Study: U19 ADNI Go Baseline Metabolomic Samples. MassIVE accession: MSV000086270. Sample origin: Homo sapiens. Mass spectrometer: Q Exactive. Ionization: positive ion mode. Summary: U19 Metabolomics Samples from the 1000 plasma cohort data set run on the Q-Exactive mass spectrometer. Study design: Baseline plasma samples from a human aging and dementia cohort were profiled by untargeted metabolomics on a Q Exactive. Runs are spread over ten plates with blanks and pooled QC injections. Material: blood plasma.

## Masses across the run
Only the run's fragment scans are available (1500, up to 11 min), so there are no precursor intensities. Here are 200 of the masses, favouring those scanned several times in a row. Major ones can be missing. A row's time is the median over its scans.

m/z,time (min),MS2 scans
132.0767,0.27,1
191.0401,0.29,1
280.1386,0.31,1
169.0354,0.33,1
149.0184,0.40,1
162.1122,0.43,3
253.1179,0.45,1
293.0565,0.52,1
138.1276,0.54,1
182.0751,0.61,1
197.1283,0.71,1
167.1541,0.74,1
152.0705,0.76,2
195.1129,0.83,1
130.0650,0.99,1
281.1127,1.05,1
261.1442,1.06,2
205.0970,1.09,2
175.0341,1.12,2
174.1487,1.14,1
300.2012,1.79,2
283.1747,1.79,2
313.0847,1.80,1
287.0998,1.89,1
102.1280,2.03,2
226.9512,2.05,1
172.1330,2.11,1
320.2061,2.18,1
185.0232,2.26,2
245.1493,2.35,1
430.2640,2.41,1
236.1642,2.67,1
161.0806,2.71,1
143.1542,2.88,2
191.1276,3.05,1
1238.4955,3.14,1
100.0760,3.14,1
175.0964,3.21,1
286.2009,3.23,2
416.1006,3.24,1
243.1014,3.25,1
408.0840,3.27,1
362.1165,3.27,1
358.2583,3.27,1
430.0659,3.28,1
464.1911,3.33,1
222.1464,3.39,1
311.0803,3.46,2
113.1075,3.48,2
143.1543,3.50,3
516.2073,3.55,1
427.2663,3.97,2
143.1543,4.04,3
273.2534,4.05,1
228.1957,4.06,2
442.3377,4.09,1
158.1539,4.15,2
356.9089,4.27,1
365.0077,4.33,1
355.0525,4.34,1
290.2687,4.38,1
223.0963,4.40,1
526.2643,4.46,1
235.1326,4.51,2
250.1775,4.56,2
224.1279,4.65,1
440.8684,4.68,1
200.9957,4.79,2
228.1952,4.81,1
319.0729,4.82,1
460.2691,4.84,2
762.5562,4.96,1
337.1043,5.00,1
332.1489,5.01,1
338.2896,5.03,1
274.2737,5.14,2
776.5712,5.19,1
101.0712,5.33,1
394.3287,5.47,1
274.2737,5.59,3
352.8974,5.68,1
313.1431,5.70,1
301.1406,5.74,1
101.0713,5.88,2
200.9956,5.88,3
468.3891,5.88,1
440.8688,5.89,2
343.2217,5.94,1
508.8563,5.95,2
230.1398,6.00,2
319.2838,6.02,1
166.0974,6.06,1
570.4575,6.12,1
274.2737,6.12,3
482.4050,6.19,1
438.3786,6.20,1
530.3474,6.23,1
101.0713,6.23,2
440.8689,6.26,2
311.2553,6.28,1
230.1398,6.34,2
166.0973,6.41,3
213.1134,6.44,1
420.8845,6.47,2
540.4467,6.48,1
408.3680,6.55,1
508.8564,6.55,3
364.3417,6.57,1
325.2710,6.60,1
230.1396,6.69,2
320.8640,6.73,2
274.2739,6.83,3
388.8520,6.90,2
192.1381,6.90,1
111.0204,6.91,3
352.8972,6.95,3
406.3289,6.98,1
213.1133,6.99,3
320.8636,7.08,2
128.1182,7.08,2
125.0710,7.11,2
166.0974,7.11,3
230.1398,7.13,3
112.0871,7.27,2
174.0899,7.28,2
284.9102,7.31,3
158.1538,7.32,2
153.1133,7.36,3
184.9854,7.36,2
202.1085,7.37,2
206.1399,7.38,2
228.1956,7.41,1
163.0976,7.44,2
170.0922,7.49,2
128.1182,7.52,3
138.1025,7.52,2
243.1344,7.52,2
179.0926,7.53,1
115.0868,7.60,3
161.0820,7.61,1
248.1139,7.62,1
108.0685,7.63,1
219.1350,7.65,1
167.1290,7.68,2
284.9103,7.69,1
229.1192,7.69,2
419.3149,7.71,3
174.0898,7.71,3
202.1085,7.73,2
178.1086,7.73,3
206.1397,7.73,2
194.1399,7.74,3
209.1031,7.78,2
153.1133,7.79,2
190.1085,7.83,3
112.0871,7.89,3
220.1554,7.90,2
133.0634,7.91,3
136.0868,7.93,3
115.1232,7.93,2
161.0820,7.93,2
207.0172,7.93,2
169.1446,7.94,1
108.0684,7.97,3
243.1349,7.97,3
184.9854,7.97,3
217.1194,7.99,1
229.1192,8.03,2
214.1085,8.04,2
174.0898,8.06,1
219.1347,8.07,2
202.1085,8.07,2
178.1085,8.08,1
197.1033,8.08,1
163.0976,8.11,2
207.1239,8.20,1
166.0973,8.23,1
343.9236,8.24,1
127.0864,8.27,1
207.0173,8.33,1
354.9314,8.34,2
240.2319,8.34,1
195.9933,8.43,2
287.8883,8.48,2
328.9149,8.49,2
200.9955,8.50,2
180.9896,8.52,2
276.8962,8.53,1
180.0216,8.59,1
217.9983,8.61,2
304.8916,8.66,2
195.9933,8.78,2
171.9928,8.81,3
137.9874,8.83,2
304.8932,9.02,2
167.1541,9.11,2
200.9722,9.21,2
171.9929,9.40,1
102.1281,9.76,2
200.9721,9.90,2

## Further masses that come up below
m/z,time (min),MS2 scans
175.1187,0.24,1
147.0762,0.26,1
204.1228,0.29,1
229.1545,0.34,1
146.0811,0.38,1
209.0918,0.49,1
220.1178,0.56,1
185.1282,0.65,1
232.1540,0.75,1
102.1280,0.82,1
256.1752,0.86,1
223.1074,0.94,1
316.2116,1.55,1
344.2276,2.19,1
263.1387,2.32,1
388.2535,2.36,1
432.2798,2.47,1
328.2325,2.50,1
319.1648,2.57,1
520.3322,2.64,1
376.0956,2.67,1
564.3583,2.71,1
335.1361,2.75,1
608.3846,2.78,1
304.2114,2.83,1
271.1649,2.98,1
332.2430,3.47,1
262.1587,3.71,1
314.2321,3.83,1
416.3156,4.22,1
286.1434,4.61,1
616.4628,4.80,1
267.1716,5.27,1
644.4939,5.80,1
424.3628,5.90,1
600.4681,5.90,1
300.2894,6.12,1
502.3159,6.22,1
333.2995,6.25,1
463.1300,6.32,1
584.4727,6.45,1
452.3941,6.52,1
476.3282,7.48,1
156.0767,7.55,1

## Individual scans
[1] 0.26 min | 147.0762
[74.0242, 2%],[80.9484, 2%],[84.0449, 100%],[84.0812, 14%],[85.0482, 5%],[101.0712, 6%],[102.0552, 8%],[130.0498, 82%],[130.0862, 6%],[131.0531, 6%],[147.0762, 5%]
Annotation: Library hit: Glutamine; C5H10N2O3; [M+H]+; NC(CCC(N)=O)C(=O)O. Compound class: Organic acids and derivatives / Carboxylic acids and derivatives.
Assigned peaks:
84.0449 C4H6NO+ loss of CH5NO2
101.0712 C4H9N2O+ loss of CH2O2
102.0552 C4H8NO2+ loss of CH3NO
130.0498 C5H8NO3+ loss of NH3
147.0762 C5H11N2O3+ precursor

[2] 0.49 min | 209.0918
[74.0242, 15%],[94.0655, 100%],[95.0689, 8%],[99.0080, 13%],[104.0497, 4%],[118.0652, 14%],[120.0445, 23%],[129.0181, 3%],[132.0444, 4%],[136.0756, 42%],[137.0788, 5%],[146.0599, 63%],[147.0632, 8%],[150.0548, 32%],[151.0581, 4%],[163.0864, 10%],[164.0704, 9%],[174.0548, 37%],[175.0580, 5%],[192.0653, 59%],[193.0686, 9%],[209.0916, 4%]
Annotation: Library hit: Kynurenine; C10H12N2O3; [M+H]+; C(=O)(CC(N)C(=O)O)c1ccccc1N.
Assigned peaks:
74.0242 C2H4NO2+ loss of C8H9NO
94.0655 C6H8N+ (*c1ccccc1N)
99.0080 C4H3O3+ loss of C6H10N2
104.0497 C7H6N+ loss of C3H7NO3
118.0652 C8H8N+ loss of C2H5NO3
120.0445 C7H6NO+ (*C(=O)c1ccccc1N)
132.0444 C8H6NO+ loss of C2H7NO2
136.0756 C8H10NO+ (*CC(=O)c1ccccc1N)
146.0599 C9H8NO+ loss of CH5NO2
150.0548 C8H8NO2+ loss of C2H5NO
163.0864 C9H11N2O+ loss of CH2O2
164.0704 C9H10NO2+ loss of CH3NO
174.0548 C10H8NO2+ loss of H2O + NH3
192.0653 C10H10NO3+ loss of NH3
209.0916 C10H13N2O3+ precursor

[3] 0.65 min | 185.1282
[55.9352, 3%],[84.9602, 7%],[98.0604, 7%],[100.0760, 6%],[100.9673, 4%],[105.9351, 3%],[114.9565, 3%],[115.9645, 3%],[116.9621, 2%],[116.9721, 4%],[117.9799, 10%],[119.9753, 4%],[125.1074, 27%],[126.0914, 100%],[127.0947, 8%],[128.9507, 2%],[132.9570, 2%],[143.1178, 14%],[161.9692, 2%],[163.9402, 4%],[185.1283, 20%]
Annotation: Tentatively N-[3-(2-oxopyrrolidin-1-yl)propyl]acetamide, CC(=O)NCCCN1CCCC1=O (C9H16N2O2, [M+H]+). Estimated probability 0.64.
Assigned peaks:
98.0604 C5H8NO+ loss of C4H9NO
100.0760 C5H10NO+ loss of C4H7NO
125.1074 C7H13N2+ loss of C2H4O2
126.0914 C7H12NO+ loss of C2H5NO
143.1178 C7H15N2O+ loss of C2H2O
185.1283 C9H17N2O2+ precursor
Chance of each structure for C9H16N2O2 [M+H]+:
N-[3-(2-oxopyrrolidin-1-yl)propyl]acetamide, CC(=O)NCCCN1CCCC1=O: 0.64
not listed: 0.36

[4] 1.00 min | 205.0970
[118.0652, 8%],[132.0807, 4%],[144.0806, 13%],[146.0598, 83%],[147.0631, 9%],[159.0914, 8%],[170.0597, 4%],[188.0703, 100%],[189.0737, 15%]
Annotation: Level 2: Tryptophan | C11H12N2O2 | [M+H]+ | NC(Cc1c[nH]c2ccccc12)C(=O)O The spectrum does not separate it from O=C(O)CNCc1c[nH]c2ccccc12. Class: Organoheterocyclic compounds > Indoles and derivatives.
Assigned peaks:
118.0652 C8H8N+ loss of C3H5NO2
132.0807 C9H10N+ loss of C2H3NO2
144.0806 C10H10N+ loss of CH3NO2
146.0598 C9H8NO+ loss of C2H5NO
159.0914 C10H11N2+ loss of CH2O2
170.0597 C11H8NO+ loss of H2O + NH3
188.0703 C11H10NO2+ loss of NH3

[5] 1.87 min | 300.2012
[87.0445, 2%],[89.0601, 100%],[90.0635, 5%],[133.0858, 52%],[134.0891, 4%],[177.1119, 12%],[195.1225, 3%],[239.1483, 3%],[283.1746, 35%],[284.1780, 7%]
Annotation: Hexaethylene glycol, OCCOCCOCCOCCOCCOCCO; C12H26O7, [M+NH4]+. No standard was run. Estimated probability 0.94. Class: Organooxygen compounds.
Assigned peaks:
89.0601 C4H9O2+ (*CCOCCO)
133.0858 C6H13O3+ (*CCOCCOCCO)
283.1746 C12H27O7+ loss of NH3
Chance of each structure for C12H26O7 [M+NH4]+:
Hexaethylene glycol, OCCOCCOCCOCCOCCOCCO: 0.94
not listed: 0.06

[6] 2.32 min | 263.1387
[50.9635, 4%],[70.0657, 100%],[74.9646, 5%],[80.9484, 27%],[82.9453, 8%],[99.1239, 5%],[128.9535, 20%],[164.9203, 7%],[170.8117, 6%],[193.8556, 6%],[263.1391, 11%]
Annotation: [M+H]+ of C14H18N2O3; probably Prolylyphenylalanine, O=C(O)C(Cc1ccccc1)NC(=O)C1CCCN1 or a near isomer. Estimated probability 0.75. Class: Carboxylic acids and derivatives.
Assigned peaks:
70.0657 C4H8N+ loss of C10H11NO3
263.1391 C14H19N2O3+ precursor

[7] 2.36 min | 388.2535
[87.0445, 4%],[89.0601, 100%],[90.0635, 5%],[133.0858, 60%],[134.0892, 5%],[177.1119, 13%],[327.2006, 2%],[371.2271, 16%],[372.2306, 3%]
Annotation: Likely Octaethylene glycol, OCCOCCOCCOCCOCCOCCOCCOCCO (C16H34O9, [M+NH4]+). Estimated probability 0.90. Class: Organooxygen compounds.
Assigned peaks:
89.0601 C4H9O2+ (*CCOCCO)
133.0858 C6H13O3+ (*CCOCCOCCO)
177.1119 C8H17O4+ (*CCOCCOCCOCCO)
371.2271 C16H35O9+ loss of NH3
Chance of each structure for C16H34O9 [M+NH4]+:
Octaethylene glycol, OCCOCCOCCOCCOCCOCCOCCOCCO: 0.90
not listed: 0.10

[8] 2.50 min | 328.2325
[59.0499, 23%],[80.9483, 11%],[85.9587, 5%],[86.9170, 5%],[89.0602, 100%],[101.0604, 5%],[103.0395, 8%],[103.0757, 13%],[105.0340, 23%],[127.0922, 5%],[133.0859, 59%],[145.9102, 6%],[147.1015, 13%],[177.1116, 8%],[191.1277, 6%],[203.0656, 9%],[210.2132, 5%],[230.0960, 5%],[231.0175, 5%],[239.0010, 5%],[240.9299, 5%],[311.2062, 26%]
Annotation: Tentatively COCCOCCOCCOCCOCCOCCOC (C14H30O7, [M+NH4]+). Estimated probability 0.56.
Assigned peaks:
59.0499 C3H7O+
89.0602 C4H9O2+
101.0604 C5H9O2+
103.0395 C4H7O3+
103.0757 C5H11O2+
105.0340 C7H5O+
133.0859 C6H13O3+
147.1015 C7H15O3+
177.1116 C8H17O4+
311.2062 C14H31O7+ loss of NH3
Chance of each structure for C14H30O7 [M+NH4]+:
COCCOCCOCCOCCOCCOCCOC: 0.56
not listed: 0.44

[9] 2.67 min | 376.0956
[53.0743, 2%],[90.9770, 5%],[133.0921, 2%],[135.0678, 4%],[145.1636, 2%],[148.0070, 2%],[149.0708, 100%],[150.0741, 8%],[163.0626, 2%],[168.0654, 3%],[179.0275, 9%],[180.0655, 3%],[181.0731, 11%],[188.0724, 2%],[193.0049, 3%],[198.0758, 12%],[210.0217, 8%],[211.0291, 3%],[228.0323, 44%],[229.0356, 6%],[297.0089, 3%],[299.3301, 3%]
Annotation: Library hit: COc1ccc2[nH]c(S(=O)Cc3ncc(C(=O)O)c(OC)c3C)nc2c1; C17H17N3O5S; [M+H]+.
Assigned peaks:
149.0708 C8H9N2O+ (*c1nc2cc(OC)ccc2[nH]1)
168.0654 C8H10NO3+ (*c1ncc(C(=O)O)c(OC)c1C)
179.0275 C8H7N2OS+ loss of C9H11NO4
180.0655 C9H10NO3+ (*Cc1ncc(C(=O)O)c(OC)c1C)
181.0731 C9H11NO3+•
198.0758 C9H12NO4+ loss of C8H6N2OS
210.0217 C9H8NO3S+ loss of C8H10N2O2
228.0323 C9H10NO4S+ (*S(=O)Cc1ncc(C(=O)O)c(OC)c1C)

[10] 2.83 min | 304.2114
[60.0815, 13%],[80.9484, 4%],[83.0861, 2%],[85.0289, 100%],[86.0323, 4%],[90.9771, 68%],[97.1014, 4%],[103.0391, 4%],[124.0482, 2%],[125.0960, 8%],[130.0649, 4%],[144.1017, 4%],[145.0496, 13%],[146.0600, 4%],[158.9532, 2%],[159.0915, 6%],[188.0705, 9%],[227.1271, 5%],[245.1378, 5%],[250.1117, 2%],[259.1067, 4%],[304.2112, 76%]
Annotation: Level 3: CAR 8:0;O | C15H29NO5 | [M+H]+.
Assigned peaks:
60.0815 C3H10N+
85.0289 C4H5O2+
97.1014 C7H13+
103.0391 C4H7O3+
125.0960 C8H13O+ loss of C7H17NO4
144.1017 C7H14NO2+ loss of C8H16O3
145.0496 C6H9O4+ loss of C9H21NO
146.0600 C9H8NO+
227.1271 C12H19O4+
245.1378 C12H21O5+ loss of C3H9N
304.2112 C15H30NO5+ precursor

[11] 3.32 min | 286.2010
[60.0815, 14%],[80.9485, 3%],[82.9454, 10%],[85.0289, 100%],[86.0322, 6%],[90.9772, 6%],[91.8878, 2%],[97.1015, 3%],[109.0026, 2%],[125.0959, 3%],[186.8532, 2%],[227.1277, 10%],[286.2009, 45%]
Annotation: acylcarnitine; CAR 8:1; C15H27NO4; [M+H]+.
Assigned peaks:
60.0815 C3H10N+
85.0289 C4H5O2+
227.1277 C12H19O4+ loss of C3H9N
286.2009 C15H28NO4+ precursor

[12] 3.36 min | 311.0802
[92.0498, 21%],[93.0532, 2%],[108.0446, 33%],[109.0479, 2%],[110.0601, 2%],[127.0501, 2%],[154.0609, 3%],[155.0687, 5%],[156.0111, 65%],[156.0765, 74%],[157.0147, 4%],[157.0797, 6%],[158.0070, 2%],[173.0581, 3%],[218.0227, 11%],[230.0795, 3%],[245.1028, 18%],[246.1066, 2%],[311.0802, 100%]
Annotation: C12H14N4O4S, seen as [M+H]+. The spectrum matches Sulfadimethoxine, COc1cc(NS(=O)(=O)c2ccc(N)cc2)nc(OC)n1 (MSI level 2). Could also be Sulfadoxine (COc1ncnc(NS(=O)(=O)c2ccc(N)cc2)c1OC). Compound class: Benzenoids > Benzene and substituted derivatives.
Assigned peaks:
92.0498 C6H6N+
108.0446 C6H6NO+
110.0601 C6H8NO+
127.0501 C5H7N2O2+ loss of C7H8N2O2S
154.0609 C6H8N3O2+ loss of C6H7NO2S
156.0111 C6H6NO2S+ loss of C6H9N3O2
156.0765 C6H10N3O2+ loss of C6H5NO2S
218.0227 C6H8N3O4S+ loss of C6H7N
245.1028 C12H13N4O2+ loss of H2O2S
311.0802 C12H15N4O4S+ precursor

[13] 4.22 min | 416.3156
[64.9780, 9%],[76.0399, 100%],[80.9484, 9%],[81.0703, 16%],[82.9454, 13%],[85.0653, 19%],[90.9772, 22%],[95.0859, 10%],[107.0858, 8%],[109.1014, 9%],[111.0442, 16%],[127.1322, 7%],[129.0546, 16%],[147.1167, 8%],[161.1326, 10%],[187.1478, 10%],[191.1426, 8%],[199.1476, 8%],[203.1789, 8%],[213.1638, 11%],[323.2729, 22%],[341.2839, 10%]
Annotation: [M+H-H2O]+ of C26H43NO4; probably Glycolithocholic acid, CC(CCC(=O)NCC(=O)O)C1CCC2C3CCC4CC(O)CCC4(C)C3CCC12C or a near isomer. Estimated probability 0.86.
Assigned peaks:
76.0399 C2H6NO2+
81.0703 C6H9+
85.0653 C5H9O+
95.0859 C7H11+
107.0858 C8H11+
109.1014 C8H13+
111.0442 C6H7O2+
129.0546 C6H9O3+
147.1167 C11H15+
161.1326 C12H17+
187.1478 C14H19+
191.1426 C13H19O+
199.1476 C15H19+
203.1789 C15H23+
213.1638 C16H21+
323.2729 C24H35+ loss of C2H7NO3
341.2839 C24H37O+ loss of C2H5NO2
Chance of each structure:
Glycolithocholic acid, CC(CCC(=O)NCC(=O)O)C1CCC2C3CCC4CC(O)CCC4(C)C3CCC12C as [M+H-H2O]+: 0.47
CC(CCC(=O)NCC(=O)O)C1CCC2C3CCC4CC=CCC4(C)C3CCC12C as [M+H]+ (in silico): 0.03
not listed: 0.50

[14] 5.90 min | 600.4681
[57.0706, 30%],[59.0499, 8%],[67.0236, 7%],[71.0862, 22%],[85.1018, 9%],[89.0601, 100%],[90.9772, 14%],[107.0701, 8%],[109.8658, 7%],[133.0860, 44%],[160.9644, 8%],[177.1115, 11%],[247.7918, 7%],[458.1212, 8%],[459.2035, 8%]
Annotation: [M+NH4]+ of C30H62O10; probably Polidocanol, CCCCCCCCCCCCOCCOCCOCCOCCOCCOCCOCCOCCOCCO or a near isomer. Estimated probability 0.85. Class: Organooxygen compounds.
Assigned peaks:
57.0706 C4H9+
59.0499 C3H7O+
71.0862 C5H11+
85.1018 C6H13+
89.0601 C4H9O2+
107.0701 C4H11O3+
133.0860 C6H13O3+
177.1115 C8H17O4+

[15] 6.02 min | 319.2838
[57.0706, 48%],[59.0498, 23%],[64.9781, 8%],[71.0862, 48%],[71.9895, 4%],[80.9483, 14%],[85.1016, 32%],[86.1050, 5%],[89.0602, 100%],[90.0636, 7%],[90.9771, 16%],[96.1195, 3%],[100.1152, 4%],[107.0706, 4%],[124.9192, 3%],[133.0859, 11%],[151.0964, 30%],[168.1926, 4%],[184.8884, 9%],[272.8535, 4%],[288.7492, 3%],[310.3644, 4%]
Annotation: [M+H]+ of C18H38O4; probably Triethylene Glycol Monododecyl Ether, CCCCCCCCCCCCOCCOCCOCCO or a near isomer. Estimated probability 0.74. Class: Organooxygen compounds.
Assigned peaks:
57.0706 C4H9+
59.0498 C3H7O+
71.0862 C5H11+
85.1016 C6H13+
107.0706 C4H11O3+
151.0964 C6H15O4+ loss of C12H24

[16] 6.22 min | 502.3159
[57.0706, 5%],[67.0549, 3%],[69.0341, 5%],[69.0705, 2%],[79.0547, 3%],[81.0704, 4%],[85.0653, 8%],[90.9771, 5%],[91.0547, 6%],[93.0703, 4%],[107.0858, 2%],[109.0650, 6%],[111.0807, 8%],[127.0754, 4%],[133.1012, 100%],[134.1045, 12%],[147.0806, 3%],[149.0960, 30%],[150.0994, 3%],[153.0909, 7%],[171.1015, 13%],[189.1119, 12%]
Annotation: [M+NH4]+ of C29H40O6; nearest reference CCCc1ccc(C2OC(C(O)CO)C3OC(c4ccc(CCC)cc4)OC(CCC)C3O2)cc1, or a close isomer. Class: Benzene and substituted derivatives.
Assigned peaks:
79.0547 C6H7+
85.0653 C5H9O+
91.0547 C7H7+
109.0650 C7H9O+
133.1012 C10H13+
147.0806 C10H11O+
149.0960 C10H13O+
153.0909 C9H13O2+
171.1015 C9H15O3+
189.1119 C9H17O4+

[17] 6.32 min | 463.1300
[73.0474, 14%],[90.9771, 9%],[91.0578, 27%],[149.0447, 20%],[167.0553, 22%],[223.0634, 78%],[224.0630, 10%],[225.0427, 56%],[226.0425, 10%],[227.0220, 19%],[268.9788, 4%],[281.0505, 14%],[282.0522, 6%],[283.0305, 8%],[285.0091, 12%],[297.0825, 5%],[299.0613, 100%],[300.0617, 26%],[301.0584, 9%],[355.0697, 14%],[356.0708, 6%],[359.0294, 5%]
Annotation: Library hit: CC1CN(c2ccc(OC(F)(F)F)cc2)CC(C)N1S(=O)(=O)c1cccc2c1CC(C(=O)O)C2; C23H25F3N2O5S; [M+H-2H2O]+.
Assigned peaks:
91.0578 C4H11S+
281.0505 C16H11NO2S+•
297.0825 C20H10FN2+
299.0613 C16H13NO3S+•
355.0697 C19H10F3N2O2+
359.0294 C17H9F2N2O3S+ loss of C6H13F

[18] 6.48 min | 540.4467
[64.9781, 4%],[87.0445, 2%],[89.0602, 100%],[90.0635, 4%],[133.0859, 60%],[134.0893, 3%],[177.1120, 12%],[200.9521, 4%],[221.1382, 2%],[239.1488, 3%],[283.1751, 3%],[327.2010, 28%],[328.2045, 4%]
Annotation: Tentatively CCCCCCCCCCCCCCOCCOCCOCCOCCOCCOCCOCCO or a related isomer (C28H58O8, [M+NH4]+). Estimated probability 0.60. Class: Organooxygen compounds.
Assigned peaks:
327.2010 C14H31O8+

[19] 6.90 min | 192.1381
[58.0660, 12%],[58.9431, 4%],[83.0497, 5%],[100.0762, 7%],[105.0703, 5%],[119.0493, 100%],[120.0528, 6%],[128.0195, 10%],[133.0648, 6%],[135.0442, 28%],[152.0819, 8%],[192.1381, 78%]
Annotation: Likely DEET, CCN(CC)C(=O)c1cccc(C)c1 (C12H17NO, [M+H]+). Estimated probability 0.90. Class: Benzene and substituted derivatives.
Assigned peaks:
58.0660 C3H8N+ loss of C9H10O
83.0497 C5H7O+ loss of C7H11N
100.0762 C5H10NO+ (*C(=O)N(CC)CC)
105.0703 C8H9+ loss of C4H9NO
119.0493 C8H7O+ (*C(=O)c1cccc(C)c1)
133.0648 C9H9O+ loss of C3H9N
192.1381 C12H18NO+ precursor
Chance of each structure for C12H17NO [M+H]+:
DEET, CCN(CC)C(=O)c1cccc(C)c1: 0.90
N,N-diethyl-4-methylbenzamide, CCN(CC)C(=O)c1ccc(C)cc1: 0.03
not listed: 0.07

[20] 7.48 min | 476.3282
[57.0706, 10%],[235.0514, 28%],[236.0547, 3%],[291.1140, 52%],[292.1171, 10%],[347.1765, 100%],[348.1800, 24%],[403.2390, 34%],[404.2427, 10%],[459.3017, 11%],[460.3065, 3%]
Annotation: Tentatively bis(2,4-ditert-butylphenyl) hydrogen phosphite, CC(C)(C)c1ccc(OP(O)Oc2ccc(C(C)(C)C)cc2C(C)(C)C)c(C(C)(C)C)c1 (C28H43O3P, [M+NH4]+). Estimated probability 0.59. Class: Benzene and substituted derivatives.
Assigned peaks:
57.0706 C4H9+
235.0514 C12H12O3P+
291.1140 C16H20O3P+ loss of C12H27N
347.1765 C20H28O3P+ loss of C8H19N
403.2390 C24H36O3P+ loss of C4H11N
459.3017 C28H44O3P+ loss of NH3
Chance of each structure for C28H43O3P [M+NH4]+:
bis(2,4-ditert-butylphenyl) hydrogen phosphite, CC(C)(C)c1ccc(OP(O)Oc2ccc(C(C)(C)C)cc2C(C)(C)C)c(C(C)(C)C)c1: 0.59
not listed: 0.41

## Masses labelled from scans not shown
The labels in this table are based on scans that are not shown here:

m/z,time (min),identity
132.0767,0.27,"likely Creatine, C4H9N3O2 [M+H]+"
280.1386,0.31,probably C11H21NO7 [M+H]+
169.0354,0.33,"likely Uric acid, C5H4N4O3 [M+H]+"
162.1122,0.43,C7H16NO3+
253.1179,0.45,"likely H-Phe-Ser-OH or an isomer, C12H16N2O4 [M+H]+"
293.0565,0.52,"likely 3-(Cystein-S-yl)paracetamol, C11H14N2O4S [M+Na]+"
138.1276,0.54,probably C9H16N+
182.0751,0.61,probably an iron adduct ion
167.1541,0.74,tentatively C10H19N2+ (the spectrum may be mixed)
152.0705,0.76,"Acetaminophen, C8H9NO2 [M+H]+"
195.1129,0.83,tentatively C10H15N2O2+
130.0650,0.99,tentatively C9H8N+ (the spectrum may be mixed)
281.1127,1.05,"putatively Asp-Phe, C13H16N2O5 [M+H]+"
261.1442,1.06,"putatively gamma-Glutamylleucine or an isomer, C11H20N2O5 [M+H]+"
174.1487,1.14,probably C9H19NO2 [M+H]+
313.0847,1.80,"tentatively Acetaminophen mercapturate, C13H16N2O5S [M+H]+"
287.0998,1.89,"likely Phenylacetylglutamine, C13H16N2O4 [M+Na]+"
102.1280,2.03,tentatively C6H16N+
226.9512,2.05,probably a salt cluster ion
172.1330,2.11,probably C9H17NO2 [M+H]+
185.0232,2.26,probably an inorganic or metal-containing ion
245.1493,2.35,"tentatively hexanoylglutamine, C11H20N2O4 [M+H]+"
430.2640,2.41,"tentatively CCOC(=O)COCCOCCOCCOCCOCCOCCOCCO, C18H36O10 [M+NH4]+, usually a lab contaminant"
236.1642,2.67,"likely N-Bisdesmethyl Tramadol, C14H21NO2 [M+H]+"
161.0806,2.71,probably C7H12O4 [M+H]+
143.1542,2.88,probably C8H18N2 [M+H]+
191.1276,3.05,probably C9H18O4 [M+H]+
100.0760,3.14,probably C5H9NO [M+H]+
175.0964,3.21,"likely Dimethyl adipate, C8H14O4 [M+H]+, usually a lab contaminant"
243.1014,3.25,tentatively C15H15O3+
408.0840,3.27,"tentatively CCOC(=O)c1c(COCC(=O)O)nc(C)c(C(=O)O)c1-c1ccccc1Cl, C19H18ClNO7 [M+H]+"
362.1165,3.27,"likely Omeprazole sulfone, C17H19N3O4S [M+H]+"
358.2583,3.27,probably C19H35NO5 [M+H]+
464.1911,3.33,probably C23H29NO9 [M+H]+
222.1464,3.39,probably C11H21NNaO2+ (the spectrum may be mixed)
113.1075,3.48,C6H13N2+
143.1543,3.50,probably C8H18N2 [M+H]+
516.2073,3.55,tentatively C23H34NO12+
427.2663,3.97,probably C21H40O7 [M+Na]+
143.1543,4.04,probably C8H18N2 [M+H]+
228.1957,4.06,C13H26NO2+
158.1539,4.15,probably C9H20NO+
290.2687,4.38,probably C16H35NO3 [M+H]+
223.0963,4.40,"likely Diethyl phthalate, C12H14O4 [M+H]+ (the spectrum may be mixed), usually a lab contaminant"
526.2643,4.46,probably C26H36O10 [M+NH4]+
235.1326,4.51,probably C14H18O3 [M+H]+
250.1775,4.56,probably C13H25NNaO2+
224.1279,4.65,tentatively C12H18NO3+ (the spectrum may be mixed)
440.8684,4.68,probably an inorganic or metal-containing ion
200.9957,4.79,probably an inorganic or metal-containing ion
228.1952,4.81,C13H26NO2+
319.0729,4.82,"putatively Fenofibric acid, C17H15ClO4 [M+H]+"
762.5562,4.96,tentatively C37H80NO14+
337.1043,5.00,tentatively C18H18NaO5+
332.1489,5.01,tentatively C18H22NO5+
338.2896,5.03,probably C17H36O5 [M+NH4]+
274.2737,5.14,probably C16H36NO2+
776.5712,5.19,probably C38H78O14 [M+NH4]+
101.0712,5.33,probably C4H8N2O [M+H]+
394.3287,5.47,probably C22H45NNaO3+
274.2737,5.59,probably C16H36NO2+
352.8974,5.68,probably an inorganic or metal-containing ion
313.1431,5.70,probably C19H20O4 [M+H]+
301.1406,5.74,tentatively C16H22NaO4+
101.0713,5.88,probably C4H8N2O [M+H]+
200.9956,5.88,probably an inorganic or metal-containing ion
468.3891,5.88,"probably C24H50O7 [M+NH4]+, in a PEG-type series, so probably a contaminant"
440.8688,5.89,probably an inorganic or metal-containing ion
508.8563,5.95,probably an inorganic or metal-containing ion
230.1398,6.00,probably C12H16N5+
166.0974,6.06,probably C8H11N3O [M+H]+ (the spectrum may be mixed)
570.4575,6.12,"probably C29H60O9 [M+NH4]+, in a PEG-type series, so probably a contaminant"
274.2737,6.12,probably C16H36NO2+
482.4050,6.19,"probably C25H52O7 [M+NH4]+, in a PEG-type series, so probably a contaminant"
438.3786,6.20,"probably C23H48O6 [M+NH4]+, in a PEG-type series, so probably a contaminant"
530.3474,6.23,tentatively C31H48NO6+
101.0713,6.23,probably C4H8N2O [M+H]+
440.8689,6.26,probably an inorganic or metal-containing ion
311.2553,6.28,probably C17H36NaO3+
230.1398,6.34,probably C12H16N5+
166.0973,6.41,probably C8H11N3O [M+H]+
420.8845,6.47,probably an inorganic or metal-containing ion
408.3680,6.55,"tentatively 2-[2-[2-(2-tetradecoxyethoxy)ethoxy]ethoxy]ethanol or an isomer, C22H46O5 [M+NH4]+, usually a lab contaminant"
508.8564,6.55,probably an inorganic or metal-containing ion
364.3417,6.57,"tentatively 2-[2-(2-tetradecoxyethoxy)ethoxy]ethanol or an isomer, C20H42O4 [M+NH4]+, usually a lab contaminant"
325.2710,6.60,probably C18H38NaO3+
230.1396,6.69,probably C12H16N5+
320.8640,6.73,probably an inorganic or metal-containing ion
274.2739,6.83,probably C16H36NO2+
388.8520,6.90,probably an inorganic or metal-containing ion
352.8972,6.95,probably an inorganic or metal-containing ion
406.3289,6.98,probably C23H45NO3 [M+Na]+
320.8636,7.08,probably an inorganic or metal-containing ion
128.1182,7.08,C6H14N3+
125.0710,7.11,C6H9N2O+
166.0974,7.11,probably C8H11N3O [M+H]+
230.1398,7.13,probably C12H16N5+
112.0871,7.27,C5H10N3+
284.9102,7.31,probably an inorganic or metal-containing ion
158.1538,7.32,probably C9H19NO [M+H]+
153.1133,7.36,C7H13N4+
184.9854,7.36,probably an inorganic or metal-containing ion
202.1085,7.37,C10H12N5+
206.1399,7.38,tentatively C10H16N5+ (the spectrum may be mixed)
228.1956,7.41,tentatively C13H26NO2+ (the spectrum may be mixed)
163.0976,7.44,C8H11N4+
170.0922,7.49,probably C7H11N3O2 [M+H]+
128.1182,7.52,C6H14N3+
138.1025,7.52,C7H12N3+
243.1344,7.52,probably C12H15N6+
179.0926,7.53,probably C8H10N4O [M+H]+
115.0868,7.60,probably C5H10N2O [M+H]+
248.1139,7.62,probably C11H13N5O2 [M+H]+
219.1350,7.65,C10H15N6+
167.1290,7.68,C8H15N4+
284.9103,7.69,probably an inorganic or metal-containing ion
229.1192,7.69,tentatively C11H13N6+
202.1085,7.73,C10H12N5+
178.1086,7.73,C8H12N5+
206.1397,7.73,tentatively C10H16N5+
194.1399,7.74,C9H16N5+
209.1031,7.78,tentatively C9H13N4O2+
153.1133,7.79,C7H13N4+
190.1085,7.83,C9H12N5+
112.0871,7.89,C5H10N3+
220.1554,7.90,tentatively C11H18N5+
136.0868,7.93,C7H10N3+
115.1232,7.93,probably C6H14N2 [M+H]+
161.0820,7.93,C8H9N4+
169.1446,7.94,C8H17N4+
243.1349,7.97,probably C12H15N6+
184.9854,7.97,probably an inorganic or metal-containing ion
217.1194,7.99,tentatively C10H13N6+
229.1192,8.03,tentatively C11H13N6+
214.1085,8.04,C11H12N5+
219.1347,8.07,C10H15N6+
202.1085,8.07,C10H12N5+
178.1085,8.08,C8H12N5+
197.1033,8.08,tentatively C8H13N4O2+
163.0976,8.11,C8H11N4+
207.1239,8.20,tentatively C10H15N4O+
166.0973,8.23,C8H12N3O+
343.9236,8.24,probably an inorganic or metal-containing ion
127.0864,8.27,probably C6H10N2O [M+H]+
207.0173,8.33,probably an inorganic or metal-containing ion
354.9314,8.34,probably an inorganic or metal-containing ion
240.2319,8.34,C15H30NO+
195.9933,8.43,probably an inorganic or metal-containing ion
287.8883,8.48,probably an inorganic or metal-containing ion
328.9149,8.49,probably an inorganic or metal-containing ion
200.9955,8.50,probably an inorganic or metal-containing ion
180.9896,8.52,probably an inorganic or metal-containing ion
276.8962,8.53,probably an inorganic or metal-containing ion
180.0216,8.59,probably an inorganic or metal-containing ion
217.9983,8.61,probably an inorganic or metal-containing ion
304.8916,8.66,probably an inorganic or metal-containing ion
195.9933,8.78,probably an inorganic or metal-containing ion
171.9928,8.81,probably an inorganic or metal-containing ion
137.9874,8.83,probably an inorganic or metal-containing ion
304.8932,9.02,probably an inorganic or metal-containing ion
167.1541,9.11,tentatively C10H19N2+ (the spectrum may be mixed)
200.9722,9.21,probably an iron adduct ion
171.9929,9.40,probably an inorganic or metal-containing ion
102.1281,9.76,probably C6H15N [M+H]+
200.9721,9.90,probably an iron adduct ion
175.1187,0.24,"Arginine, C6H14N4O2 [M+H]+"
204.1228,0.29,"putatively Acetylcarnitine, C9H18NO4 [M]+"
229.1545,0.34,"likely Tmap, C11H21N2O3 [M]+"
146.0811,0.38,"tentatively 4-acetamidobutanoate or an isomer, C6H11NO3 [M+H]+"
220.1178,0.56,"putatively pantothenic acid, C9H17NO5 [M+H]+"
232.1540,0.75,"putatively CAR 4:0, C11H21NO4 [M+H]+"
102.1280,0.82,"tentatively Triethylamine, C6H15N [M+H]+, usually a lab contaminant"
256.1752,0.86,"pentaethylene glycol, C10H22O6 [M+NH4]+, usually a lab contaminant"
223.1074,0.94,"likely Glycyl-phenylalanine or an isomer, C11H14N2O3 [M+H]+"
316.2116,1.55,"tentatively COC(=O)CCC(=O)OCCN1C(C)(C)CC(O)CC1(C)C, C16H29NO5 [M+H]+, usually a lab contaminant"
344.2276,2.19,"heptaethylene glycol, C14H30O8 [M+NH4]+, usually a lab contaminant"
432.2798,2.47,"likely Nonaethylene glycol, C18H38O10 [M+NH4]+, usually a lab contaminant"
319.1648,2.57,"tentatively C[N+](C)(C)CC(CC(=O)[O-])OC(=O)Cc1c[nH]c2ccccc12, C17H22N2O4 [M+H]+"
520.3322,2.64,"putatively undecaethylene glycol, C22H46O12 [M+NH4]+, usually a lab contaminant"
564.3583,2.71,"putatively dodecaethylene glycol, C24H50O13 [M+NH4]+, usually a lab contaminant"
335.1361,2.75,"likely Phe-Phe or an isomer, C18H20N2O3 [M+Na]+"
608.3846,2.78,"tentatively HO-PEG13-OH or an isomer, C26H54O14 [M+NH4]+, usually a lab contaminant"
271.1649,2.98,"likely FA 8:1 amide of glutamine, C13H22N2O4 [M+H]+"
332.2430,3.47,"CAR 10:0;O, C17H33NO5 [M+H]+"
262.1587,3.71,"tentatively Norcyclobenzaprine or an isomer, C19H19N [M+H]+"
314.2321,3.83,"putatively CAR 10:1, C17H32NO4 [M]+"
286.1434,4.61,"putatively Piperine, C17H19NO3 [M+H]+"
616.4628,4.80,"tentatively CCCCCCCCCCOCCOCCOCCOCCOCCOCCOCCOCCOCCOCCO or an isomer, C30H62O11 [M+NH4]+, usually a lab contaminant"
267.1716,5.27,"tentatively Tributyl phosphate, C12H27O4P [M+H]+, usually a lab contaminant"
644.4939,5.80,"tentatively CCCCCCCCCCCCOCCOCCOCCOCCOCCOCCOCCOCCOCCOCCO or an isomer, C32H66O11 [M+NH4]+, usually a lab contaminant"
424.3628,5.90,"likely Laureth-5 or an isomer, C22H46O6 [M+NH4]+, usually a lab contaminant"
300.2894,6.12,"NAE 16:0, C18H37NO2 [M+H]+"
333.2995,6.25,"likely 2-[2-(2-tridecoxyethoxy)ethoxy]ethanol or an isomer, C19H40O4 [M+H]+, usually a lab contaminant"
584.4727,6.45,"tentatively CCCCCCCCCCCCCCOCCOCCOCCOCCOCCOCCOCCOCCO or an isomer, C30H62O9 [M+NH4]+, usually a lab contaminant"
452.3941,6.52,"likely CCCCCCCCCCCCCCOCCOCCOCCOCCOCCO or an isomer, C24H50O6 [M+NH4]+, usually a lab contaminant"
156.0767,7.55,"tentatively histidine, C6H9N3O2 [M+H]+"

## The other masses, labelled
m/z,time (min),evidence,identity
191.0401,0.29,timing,probably [M+2Na-H]+ of the molecule that gives 147.0762 (putatively Glutamine)
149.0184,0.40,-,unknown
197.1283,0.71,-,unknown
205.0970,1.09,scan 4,"putatively Tryptophan or an isomer, C11H12N2O2 [M+H]+"
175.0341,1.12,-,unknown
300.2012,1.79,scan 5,"Hexaethylene glycol, C12H26O7 [M+NH4]+, usually a lab contaminant"
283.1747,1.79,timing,"probably [M+H]+ of the molecule that gives 300.2012 (Hexaethylene glycol), usually a lab contaminant"
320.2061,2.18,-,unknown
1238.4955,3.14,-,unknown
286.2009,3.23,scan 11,"CAR 8:1, C15H27NO4 [M+H]+"
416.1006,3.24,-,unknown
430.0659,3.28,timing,probably [M+Na]+ of the molecule that gives 408.0840 (C19H18ClNO7)
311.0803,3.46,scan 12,"putatively Sulfadimethoxine or an isomer, C12H14N4O4S [M+H]+, often an added standard"
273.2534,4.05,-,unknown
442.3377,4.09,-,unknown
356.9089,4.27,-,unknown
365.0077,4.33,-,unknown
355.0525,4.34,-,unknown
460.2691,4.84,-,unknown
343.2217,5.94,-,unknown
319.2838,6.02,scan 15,"likely Triethylene Glycol Monododecyl Ether or an isomer, C18H38O4 [M+H]+, usually a lab contaminant"
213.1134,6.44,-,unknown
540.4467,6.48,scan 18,"tentatively CCCCCCCCCCCCCCOCCOCCOCCOCCOCCOCCOCCO or an isomer, C28H58O8 [M+NH4]+, usually a lab contaminant"
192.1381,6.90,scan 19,"likely DEET, C12H17NO [M+H]+"
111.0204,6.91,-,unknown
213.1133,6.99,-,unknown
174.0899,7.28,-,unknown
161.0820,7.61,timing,probably [M+H-H2O]+ of the molecule that gives 179.0926 (C8H10N4O)
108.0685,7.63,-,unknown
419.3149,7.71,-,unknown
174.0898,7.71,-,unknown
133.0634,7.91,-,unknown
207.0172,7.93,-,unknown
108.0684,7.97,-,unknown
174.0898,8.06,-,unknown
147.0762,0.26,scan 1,"putatively Glutamine, C5H10N2O3 [M+H]+"
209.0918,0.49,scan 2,"putatively Kynurenine, C10H12N2O3 [M+H]+"
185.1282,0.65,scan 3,"tentatively N-[3-(2-oxopyrrolidin-1-yl)propyl]acetamide, C9H16N2O2 [M+H]+"
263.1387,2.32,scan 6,"likely Prolylyphenylalanine or an isomer, C14H18N2O3 [M+H]+"
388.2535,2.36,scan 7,"likely Octaethylene glycol, C16H34O9 [M+NH4]+, usually a lab contaminant"
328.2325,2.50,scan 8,"tentatively COCCOCCOCCOCCOCCOCCOC, C14H30O7 [M+NH4]+, usually a lab contaminant"
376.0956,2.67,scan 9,"putatively COc1ccc2[nH]c(S(=O)Cc3ncc(C(=O)O)c(OC)c3C)nc2c1, C17H17N3O5S [M+H]+"
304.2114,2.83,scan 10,"CAR 8:0;O, C15H29NO5 [M+H]+"
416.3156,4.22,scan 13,"likely Glycolithocholic acid or an isomer, C26H43NO4 [M+H-H2O]+"
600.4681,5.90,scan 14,"likely Polidocanol or an isomer, C30H62O10 [M+NH4]+, usually a lab contaminant"
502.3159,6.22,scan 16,"tentatively CCCc1ccc(C2OC(C(O)CO)C3OC(c4ccc(CCC)cc4)OC(CCC)C3O2)cc1 or an isomer, C29H40O6 [M+NH4]+"
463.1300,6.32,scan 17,"putatively CC1CN(c2ccc(OC(F)(F)F)cc2)CC(C)N1S(=O)(=O)c1cccc2c1CC(C(=O)O)C2, C23H25F3N2O5S [M+H-2H2O]+"
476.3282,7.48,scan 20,"tentatively bis(2,4-ditert-butylphenyl) hydrogen phosphite, C28H43O3P [M+NH4]+, usually a lab contaminant"

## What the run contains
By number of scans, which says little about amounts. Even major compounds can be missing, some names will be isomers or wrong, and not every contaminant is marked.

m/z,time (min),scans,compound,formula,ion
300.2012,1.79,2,"Hexaethylene glycol, usually a lab contaminant",C12H26O7,[M+NH4]+
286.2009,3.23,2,CAR 8:1,C15H27NO4,[M+H]+
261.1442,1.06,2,putatively gamma-Glutamylleucine or an isomer,C11H20N2O5,[M+H]+
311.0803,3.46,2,"putatively Sulfadimethoxine or an isomer, often an added standard",C12H14N4O4S,[M+H]+
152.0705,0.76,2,Acetaminophen,C8H9NO2,[M+H]+
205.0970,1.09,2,putatively Tryptophan or an isomer,C11H12N2O2,[M+H]+
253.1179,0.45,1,likely H-Phe-Ser-OH or an isomer,C12H16N2O4,[M+H]+
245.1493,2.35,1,tentatively hexanoylglutamine,C11H20N2O4,[M+H]+
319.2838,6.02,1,"likely Triethylene Glycol Monododecyl Ether or an isomer, usually a lab contaminant",C18H38O4,[M+H]+
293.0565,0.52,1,likely 3-(Cystein-S-yl)paracetamol,C11H14N2O4S,[M+Na]+
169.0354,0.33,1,likely Uric acid,C5H4N4O3,[M+H]+
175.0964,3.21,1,"likely Dimethyl adipate, usually a lab contaminant",C8H14O4,[M+H]+
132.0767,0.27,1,likely Creatine,C4H9N3O2,[M+H]+
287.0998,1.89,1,likely Phenylacetylglutamine,C13H16N2O4,[M+Na]+
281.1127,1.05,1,putatively Asp-Phe,C13H16N2O5,[M+H]+
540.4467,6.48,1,"tentatively CCCCCCCCCCCCCCOCCOCCOCCOCCOCCOCCOCCO or an isomer, usually a lab contaminant",C28H58O8,[M+NH4]+
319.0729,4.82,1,putatively Fenofibric acid,C17H15ClO4,[M+H]+
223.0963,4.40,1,"likely Diethyl phthalate (the spectrum may be mixed), usually a lab contaminant",C12H14O4,[M+H]+
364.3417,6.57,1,"tentatively 2-[2-(2-tetradecoxyethoxy)ethoxy]ethanol or an isomer, usually a lab contaminant",C20H42O4,[M+NH4]+
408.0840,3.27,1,tentatively CCOC(=O)c1c(COCC(=O)O)nc(C)c(C(=O)O)c1-c1ccccc1Cl,C19H18ClNO7,[M+H]+
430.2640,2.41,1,"tentatively CCOC(=O)COCCOCCOCCOCCOCCOCCOCCO, usually a lab contaminant",C18H36O10,[M+NH4]+
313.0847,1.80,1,tentatively Acetaminophen mercapturate,C13H16N2O5S,[M+H]+
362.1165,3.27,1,likely Omeprazole sulfone,C17H19N3O4S,[M+H]+
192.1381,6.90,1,likely DEET,C12H17NO,[M+H]+
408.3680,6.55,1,"tentatively 2-[2-[2-(2-tetradecoxyethoxy)ethoxy]ethoxy]ethanol or an isomer, usually a lab contaminant",C22H46O5,[M+NH4]+
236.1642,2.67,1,likely N-Bisdesmethyl Tramadol,C14H21NO2,[M+H]+
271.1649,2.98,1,likely FA 8:1 amide of glutamine,C13H22N2O4,[M+H]+
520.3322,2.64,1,"putatively undecaethylene glycol, usually a lab contaminant",C22H46O12,[M+NH4]+
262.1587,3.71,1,tentatively Norcyclobenzaprine or an isomer,C19H19N,[M+H]+
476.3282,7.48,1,"tentatively bis(2,4-ditert-butylphenyl) hydrogen phosphite, usually a lab contaminant",C28H43O3P,[M+NH4]+
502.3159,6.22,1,tentatively CCCc1ccc(C2OC(C(O)CO)C3OC(c4ccc(CCC)cc4)OC(CCC)C3O2)cc1 or an isomer,C29H40O6,[M+NH4]+
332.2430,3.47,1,CAR 10:0;O,C17H33NO5,[M+H]+
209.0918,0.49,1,putatively Kynurenine,C10H12N2O3,[M+H]+
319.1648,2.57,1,tentatively C[N+](C)(C)CC(CC(=O)[O-])OC(=O)Cc1c[nH]c2ccccc12,C17H22N2O4,[M+H]+
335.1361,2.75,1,likely Phe-Phe or an isomer,C18H20N2O3,[M+Na]+
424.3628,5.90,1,"likely Laureth-5 or an isomer, usually a lab contaminant",C22H46O6,[M+NH4]+
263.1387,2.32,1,likely Prolylyphenylalanine or an isomer,C14H18N2O3,[M+H]+
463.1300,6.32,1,putatively CC1CN(c2ccc(OC(F)(F)F)cc2)CC(C)N1S(=O)(=O)c1cccc2c1CC(C(=O)O)C2,C23H25F3N2O5S,[M+H-2H2O]+
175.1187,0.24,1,Arginine,C6H14N4O2,[M+H]+
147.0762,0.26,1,putatively Glutamine,C5H10N2O3,[M+H]+
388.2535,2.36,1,"likely Octaethylene glycol, usually a lab contaminant",C16H34O9,[M+NH4]+
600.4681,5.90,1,"likely Polidocanol or an isomer, usually a lab contaminant",C30H62O10,[M+NH4]+
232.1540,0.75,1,putatively CAR 4:0,C11H21NO4,[M+H]+
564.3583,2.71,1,"putatively dodecaethylene glycol, usually a lab contaminant",C24H50O13,[M+NH4]+
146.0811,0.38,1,tentatively 4-acetamidobutanoate or an isomer,C6H11NO3,[M+H]+
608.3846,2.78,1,"tentatively HO-PEG13-OH or an isomer, usually a lab contaminant",C26H54O14,[M+NH4]+
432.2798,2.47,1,"likely Nonaethylene glycol, usually a lab contaminant",C18H38O10,[M+NH4]+
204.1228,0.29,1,putatively Acetylcarnitine,C9H18NO4,[M]+
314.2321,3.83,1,putatively CAR 10:1,C17H32NO4,[M]+
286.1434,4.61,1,putatively Piperine,C17H19NO3,[M+H]+
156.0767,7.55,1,tentatively histidine,C6H9N3O2,[M+H]+
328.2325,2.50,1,"tentatively COCCOCCOCCOCCOCCOCCOC, usually a lab contaminant",C14H30O7,[M+NH4]+
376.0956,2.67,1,putatively COc1ccc2[nH]c(S(=O)Cc3ncc(C(=O)O)c(OC)c3C)nc2c1,C17H17N3O5S,[M+H]+
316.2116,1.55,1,"tentatively COC(=O)CCC(=O)OCCN1C(C)(C)CC(O)CC1(C)C, usually a lab contaminant",C16H29NO5,[M+H]+
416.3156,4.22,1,likely Glycolithocholic acid or an isomer,C26H43NO4,[M+H-H2O]+
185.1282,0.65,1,tentatively N-[3-(2-oxopyrrolidin-1-yl)propyl]acetamide,C9H16N2O2,[M+H]+
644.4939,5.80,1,"tentatively CCCCCCCCCCCCOCCOCCOCCOCCOCCOCCOCCOCCOCCOCCO or an isomer, usually a lab contaminant",C32H66O11,[M+NH4]+
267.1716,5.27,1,"tentatively Tributyl phosphate, usually a lab contaminant",C12H27O4P,[M+H]+
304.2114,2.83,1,CAR 8:0;O,C15H29NO5,[M+H]+
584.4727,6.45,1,"tentatively CCCCCCCCCCCCCCOCCOCCOCCOCCOCCOCCOCCOCCO or an isomer, usually a lab contaminant",C30H62O9,[M+NH4]+
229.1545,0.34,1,likely Tmap,C11H21N2O3,[M]+
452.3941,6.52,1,"likely CCCCCCCCCCCCCCOCCOCCOCCOCCOCCO or an isomer, usually a lab contaminant",C24H50O6,[M+NH4]+
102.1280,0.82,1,"tentatively Triethylamine, usually a lab contaminant",C6H15N,[M+H]+
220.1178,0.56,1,putatively pantothenic acid,C9H17NO5,[M+H]+
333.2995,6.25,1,"likely 2-[2-(2-tridecoxyethoxy)ethoxy]ethanol or an isomer, usually a lab contaminant",C19H40O4,[M+H]+
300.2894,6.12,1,NAE 16:0,C18H37NO2,[M+H]+
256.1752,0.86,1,"pentaethylene glycol, usually a lab contaminant",C10H22O6,[M+NH4]+
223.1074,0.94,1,likely Glycyl-phenylalanine or an isomer,C11H14N2O3,[M+H]+
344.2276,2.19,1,"heptaethylene glycol, usually a lab contaminant",C14H30O8,[M+NH4]+
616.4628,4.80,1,"tentatively CCCCCCCCCCOCCOCCOCCOCCOCCOCCOCCOCCOCCOCCO or an isomer, usually a lab contaminant",C30H62O11,[M+NH4]+